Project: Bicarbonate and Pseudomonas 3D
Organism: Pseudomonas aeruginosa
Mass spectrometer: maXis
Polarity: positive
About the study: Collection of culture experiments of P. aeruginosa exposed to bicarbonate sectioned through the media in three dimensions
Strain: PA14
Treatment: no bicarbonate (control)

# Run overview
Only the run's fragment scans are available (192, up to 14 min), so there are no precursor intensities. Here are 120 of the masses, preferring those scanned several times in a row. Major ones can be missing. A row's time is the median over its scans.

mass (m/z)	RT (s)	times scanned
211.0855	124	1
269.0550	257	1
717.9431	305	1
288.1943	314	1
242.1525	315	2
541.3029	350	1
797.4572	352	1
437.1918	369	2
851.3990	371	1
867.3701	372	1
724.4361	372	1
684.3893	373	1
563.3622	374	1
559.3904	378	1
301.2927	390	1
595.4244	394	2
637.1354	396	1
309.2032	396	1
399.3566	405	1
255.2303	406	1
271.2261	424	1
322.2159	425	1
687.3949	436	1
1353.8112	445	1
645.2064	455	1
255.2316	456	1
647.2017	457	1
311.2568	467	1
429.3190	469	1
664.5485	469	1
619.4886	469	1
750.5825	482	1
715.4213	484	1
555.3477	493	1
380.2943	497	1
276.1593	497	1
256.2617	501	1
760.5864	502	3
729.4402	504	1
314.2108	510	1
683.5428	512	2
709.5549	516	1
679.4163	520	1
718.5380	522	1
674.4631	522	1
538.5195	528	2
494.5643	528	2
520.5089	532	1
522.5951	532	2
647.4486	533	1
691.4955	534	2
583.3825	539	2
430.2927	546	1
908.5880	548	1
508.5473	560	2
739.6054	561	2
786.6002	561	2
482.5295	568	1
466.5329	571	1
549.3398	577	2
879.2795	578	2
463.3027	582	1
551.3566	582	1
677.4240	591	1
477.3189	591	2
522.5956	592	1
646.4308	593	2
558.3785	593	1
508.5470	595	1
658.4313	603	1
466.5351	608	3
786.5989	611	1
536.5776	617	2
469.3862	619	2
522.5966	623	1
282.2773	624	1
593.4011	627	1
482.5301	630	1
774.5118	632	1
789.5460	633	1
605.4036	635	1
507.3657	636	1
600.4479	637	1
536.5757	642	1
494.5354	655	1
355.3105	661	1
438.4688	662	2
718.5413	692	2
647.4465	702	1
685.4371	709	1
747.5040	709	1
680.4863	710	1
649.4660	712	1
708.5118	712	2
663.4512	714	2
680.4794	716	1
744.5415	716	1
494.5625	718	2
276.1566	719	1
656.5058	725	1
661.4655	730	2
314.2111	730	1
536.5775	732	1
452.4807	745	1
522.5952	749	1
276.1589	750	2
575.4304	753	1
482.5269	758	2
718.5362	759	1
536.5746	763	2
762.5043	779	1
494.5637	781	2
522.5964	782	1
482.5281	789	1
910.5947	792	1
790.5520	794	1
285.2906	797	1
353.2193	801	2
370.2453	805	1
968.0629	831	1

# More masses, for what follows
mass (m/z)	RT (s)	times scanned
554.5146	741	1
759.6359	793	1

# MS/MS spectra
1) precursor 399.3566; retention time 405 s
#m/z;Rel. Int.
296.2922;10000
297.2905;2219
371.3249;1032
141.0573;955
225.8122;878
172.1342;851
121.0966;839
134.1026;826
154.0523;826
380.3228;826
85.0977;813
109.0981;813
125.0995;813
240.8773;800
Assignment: Ion C23H47N2O3+, likely [M+H]+ of C23H46N2O3; structure open. (p = 0.90).
Possible structures for C23H46N2O3 [M+H]+ (probability): pendecamaine, CCCCCCCCCCCCCCCC(=O)NCCC[N+](C)(C)CC(=O)[O-]: 0.50; other: 0.50
Fragment ions: 121.0966 C4H13N2O2+; 172.1342 C9H18NO2+; 296.2922 C19H38NO+; 297.2905 C18H37N2O+; 371.3249 C21H43N2O3+

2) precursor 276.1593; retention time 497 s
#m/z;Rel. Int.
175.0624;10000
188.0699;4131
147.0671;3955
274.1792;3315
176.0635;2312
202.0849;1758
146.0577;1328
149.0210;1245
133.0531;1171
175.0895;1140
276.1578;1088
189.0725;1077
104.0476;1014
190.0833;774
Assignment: Ion C16H22NO3+, likely [M+H]+ of C16H21NO3; structure open. (p = 0.83).
Fragment ions: 133.0531 C8H7NO+•; 147.0671 C9H9NO+•; 175.0624 C10H9NO2+•; 188.0699 C11H10NO2+; 202.0849 C12H12NO2+; 276.1578 C16H22NO3+ precursor

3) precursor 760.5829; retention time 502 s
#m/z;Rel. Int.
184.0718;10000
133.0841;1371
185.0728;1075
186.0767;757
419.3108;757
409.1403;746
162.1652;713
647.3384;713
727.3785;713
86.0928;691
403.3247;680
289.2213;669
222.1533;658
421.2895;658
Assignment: Level 3: PC 34:1 | C42H82NO8P | [M+H]+. Only the total of carbons and double bonds is known.
Fragment ions: 184.0718 C5H15NO4P+

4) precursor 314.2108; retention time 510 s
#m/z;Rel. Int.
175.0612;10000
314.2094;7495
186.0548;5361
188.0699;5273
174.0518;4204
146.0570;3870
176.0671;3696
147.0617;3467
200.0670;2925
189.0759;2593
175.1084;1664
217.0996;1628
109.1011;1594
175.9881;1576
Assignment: Ion C20H28NO2+, likely [M+H]+ of C20H27NO2; structure open. Much of the strong signal is not assigned to this ion.

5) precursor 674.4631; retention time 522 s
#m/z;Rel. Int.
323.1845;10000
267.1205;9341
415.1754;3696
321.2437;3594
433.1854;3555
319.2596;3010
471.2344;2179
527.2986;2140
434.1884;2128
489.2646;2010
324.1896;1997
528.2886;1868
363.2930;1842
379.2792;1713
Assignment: Likely CC(C)(C)c1cc(CCC(=O)OCC(CO)(CO)COC(=O)CCc2cc(C(C)(C)C)c(O)c(C(C)(C)C)c2)cc(C(C)(C)C)c1O (C39H60O8, [M+NH4]+). This scan alone may not settle the call. (p = 0.73).
Possible structures for C39H60O8 [M+NH4]+ (probability): CC(C)(C)c1cc(CCC(=O)OCC(CO)(CO)COC(=O)CCc2cc(C(C)(C)C)c(O)c(C(C)(C)C)c2)cc(C(C)(C)C)c1O: 0.73; other: 0.27
Fragment ions: 267.1205 C14H19O5+; 321.2437 C20H33O3+; 323.1845 C18H27O5+; 363.2930 C26H37N+•; 433.1854 C23H29O8+

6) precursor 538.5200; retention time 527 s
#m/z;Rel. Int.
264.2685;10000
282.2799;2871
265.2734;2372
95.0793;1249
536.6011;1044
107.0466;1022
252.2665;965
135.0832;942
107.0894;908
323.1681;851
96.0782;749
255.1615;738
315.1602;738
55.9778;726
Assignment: Level 3: Cer 18:1;O2/16:0 | C34H67NO3 | [M+H]+. Double-bond positions are not determined.
Fragment ions: 252.2665 C17H34N+; 264.2685 C18H34N+; 282.2799 C18H36NO+

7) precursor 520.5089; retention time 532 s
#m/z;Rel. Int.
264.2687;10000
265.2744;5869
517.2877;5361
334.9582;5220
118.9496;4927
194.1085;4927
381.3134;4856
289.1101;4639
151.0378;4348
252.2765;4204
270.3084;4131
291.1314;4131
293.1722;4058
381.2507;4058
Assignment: Cer 18:1;O2/16:0, C34H67NO3, [M+H-H2O]+; ceramide by its class-specific fragments.
Fragment ions: 264.2687 C18H34N+

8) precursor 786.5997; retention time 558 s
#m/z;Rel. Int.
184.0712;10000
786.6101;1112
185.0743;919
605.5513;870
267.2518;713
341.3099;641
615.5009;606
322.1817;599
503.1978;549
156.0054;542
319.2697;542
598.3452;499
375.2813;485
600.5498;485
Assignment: Fragments are those of a phosphatidylcholine. Mass fits PC 36:2, C44H84NO8P, as [M+H]+.
Fragment ions: 156.0054 C2H7NO5P+; 322.1817 C21H24NO2+; 605.5513 C39H73O4+

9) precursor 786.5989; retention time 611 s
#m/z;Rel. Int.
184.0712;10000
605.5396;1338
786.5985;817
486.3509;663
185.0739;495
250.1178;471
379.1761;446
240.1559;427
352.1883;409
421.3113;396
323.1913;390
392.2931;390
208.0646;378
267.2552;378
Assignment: [M+H]+ of PC 36:2, C44H84NO8P (rule-based lipid annotation).
Fragment ions: 486.3509 C23H53NO7P+; 786.5985 C44H85NO8P+ precursor

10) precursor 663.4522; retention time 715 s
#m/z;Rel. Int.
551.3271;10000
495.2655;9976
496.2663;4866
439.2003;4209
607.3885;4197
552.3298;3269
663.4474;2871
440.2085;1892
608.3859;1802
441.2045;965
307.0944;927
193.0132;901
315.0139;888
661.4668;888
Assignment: Likely Tris(2,4-di-tert-butylphenyl)phosphate, CC(C)(C)c1ccc(OP(=O)(Oc2ccc(C(C)(C)C)cc2C(C)(C)C)Oc2ccc(C(C)(C)C)cc2C(C)(C)C)c(C(C)(C)C)c1 or a close isomer (C42H63O4P, [M+H]+). (p = 0.71). Class: Organic phosphoric acids and derivatives.
Possible structures for C42H63O4P [M+H]+ (probability): Tris(2,4-di-tert-butylphenyl)phosphate, CC(C)(C)c1ccc(OP(=O)(Oc2ccc(C(C)(C)C)cc2C(C)(C)C)Oc2ccc(C(C)(C)C)cc2C(C)(C)C)c(C(C)(C)C)c1: 0.43; other: 0.57
Fragment ions: 439.2003 C26H32O4P+; 440.2085 C26H33O4P+•; 495.2655 C30H40O4P+; 551.3271 C34H48O4P+; 607.3885 C38H56O4P+; 663.4474 C42H64O4P+ precursor

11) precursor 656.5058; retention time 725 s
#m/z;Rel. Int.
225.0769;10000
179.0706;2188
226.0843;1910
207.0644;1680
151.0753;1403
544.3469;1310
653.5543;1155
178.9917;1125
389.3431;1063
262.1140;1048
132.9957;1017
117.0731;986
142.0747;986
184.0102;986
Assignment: Ion C37H70NO8+, likely [M+NH4]+ of C37H66O8; structure open. This scan alone may not settle the call. (p = 0.74).
Fragment ions: 151.0753 C9H11O2+; 179.0706 C10H11O3+; 207.0644 C11H11O4+; 225.0769 C11H13O5+; 226.0843 C14H12NO2+; 389.3431 C26H45O2+

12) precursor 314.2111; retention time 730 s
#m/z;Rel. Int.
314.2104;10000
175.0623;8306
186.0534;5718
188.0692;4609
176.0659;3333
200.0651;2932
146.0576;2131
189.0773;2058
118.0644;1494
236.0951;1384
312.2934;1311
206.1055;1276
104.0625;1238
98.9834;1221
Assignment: Ion C20H28NO2+, likely [M+H]+ of C20H27NO2; structure open.

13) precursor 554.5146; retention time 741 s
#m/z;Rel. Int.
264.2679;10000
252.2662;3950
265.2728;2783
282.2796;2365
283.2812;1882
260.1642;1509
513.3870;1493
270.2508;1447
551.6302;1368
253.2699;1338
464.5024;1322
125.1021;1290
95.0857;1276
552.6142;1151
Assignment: Probably Cer 34:1;O3, C34H67NO4, as [M+H]+.

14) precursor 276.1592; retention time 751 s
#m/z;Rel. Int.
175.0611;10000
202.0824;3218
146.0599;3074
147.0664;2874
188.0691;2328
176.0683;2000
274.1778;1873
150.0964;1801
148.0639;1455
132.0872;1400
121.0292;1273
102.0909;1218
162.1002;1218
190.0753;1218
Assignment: Ion C16H22NO3+, likely [M+H]+ of C16H21NO3; structure open. (p = 0.79).
Fragment ions: 102.0909 C5H12NO+; 121.0292 C7H5O2+; 146.0599 C9H8NO+; 147.0664 C9H9NO+•; 175.0611 C10H9NO2+•; 188.0691 C11H10NO2+

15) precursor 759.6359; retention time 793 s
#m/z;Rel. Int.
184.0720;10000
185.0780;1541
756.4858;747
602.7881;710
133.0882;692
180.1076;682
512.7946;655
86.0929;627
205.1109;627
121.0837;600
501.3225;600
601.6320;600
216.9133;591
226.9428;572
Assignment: Lipid: SM 38:1;O2 (C43H87N2O6P, [M+H]+).
Fragment ions: 184.0720 C5H15NO4P+; 601.6320 C42H81O+

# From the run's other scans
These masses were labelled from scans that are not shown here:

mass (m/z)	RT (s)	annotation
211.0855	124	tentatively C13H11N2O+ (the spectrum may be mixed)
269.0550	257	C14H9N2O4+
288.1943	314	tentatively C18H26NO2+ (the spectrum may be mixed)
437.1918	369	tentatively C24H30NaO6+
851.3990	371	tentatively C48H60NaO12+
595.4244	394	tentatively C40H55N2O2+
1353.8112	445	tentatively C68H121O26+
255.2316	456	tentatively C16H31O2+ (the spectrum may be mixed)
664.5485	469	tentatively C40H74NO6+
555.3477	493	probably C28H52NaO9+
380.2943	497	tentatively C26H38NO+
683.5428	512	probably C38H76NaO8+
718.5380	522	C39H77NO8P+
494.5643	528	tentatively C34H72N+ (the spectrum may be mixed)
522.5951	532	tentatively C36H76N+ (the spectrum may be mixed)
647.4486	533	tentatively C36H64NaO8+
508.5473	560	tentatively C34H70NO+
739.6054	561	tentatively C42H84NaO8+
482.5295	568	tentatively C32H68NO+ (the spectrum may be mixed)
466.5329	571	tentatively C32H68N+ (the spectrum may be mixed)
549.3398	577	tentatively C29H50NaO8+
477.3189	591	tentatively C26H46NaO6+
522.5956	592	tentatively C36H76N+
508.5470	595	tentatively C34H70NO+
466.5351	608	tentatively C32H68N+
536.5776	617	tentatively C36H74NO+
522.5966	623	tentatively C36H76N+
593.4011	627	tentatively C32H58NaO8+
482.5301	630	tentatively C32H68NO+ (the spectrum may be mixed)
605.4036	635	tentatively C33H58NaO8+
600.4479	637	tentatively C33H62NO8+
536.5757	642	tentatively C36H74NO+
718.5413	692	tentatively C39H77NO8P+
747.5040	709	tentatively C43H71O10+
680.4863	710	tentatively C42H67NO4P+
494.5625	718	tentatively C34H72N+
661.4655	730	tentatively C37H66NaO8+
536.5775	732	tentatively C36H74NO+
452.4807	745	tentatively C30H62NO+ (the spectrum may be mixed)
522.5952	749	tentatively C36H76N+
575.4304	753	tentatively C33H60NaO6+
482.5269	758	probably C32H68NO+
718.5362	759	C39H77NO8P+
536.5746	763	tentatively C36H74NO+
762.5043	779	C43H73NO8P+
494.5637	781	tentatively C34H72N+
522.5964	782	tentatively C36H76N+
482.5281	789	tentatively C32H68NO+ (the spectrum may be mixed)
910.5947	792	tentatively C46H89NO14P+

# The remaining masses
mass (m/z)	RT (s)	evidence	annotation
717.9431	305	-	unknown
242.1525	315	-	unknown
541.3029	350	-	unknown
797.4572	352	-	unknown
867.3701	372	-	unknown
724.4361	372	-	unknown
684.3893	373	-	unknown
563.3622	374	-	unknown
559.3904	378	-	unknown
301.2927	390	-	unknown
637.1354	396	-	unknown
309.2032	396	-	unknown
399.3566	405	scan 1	probably C23H46N2O3 [M+H]+
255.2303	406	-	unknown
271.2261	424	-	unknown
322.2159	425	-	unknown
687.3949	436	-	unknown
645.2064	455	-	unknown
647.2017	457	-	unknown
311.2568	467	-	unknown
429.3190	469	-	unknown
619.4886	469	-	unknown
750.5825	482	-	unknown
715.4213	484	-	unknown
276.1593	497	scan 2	probably C16H21NO3 [M+H]+
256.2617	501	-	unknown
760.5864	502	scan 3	PC 34:1, C42H82NO8P [M+H]+
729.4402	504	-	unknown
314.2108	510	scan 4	probably C20H27NO2 [M+H]+ (the spectrum may be mixed)
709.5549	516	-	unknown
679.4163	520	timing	probably [M+Na]+ of the molecule that gives 674.4631 (C39H60O8), usually a lab contaminant
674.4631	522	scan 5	likely CC(C)(C)c1cc(CCC(=O)OCC(CO)(CO)COC(=O)CCc2cc(C(C)(C)C)c(O)c(C(C)(C)C)c2)cc(C(C)(C)C)c1O, C39H60O8 [M+NH4]+, usually a lab contaminant
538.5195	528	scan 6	Cer 18:1;O2/16:0, C34H67NO3 [M+H]+
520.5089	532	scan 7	Cer 18:1;O2/16:0, C34H67NO3 [M+H-H2O]+
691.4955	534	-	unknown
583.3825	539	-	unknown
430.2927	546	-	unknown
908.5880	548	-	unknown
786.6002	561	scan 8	PC 36:2, C44H84NO8P [M+H]+
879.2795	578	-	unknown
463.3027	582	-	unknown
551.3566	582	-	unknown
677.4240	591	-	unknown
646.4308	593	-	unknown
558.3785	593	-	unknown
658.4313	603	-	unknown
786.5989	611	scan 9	PC 36:2, C44H84NO8P [M+H]+
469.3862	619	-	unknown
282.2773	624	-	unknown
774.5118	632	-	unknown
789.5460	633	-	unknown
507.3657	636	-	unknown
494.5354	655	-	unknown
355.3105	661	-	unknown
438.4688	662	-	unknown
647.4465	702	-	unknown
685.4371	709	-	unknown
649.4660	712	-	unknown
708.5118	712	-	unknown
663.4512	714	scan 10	likely Tris(2,4-di-tert-butylphenyl)phosphate or an isomer, C42H63O4P [M+H]+, usually a lab contaminant
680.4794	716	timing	probably [M+NH4]+ of the molecule that gives 663.4512 (likely Tris(2,4-di-tert-butylphenyl)phosphate or an isomer), usually a lab contaminant
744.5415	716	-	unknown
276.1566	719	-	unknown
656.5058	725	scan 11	probably C37H66O8 [M+NH4]+
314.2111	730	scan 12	probably C20H27NO2 [M+H]+
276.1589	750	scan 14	probably C16H21NO3 [M+H]+
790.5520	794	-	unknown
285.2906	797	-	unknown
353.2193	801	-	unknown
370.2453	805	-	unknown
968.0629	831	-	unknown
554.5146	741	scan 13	likely Cer 34:1;O3, C34H67NO4 [M+H]+
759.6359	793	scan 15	SM 38:1;O2, C43H87N2O6P [M+H]+

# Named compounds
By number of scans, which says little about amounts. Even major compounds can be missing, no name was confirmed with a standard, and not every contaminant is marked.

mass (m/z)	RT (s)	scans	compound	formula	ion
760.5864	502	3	PC 34:1	C42H82NO8P	[M+H]+
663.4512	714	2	likely Tris(2,4-di-tert-butylphenyl)phosphate or an isomer, usually a lab contaminant	C42H63O4P	[M+H]+
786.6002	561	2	PC 36:2	C44H84NO8P	[M+H]+
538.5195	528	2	Cer 18:1;O2/16:0	C34H67NO3	[M+H]+
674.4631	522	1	likely CC(C)(C)c1cc(CCC(=O)OCC(CO)(CO)COC(=O)CCc2cc(C(C)(C)C)c(O)c(C(C)(C)C)c2)cc(C(C)(C)C)c1O, usually a lab contaminant	C39H60O8	[M+NH4]+
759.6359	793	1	SM 38:1;O2	C43H87N2O6P	[M+H]+
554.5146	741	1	likely Cer 34:1;O3	C34H67NO4	[M+H]+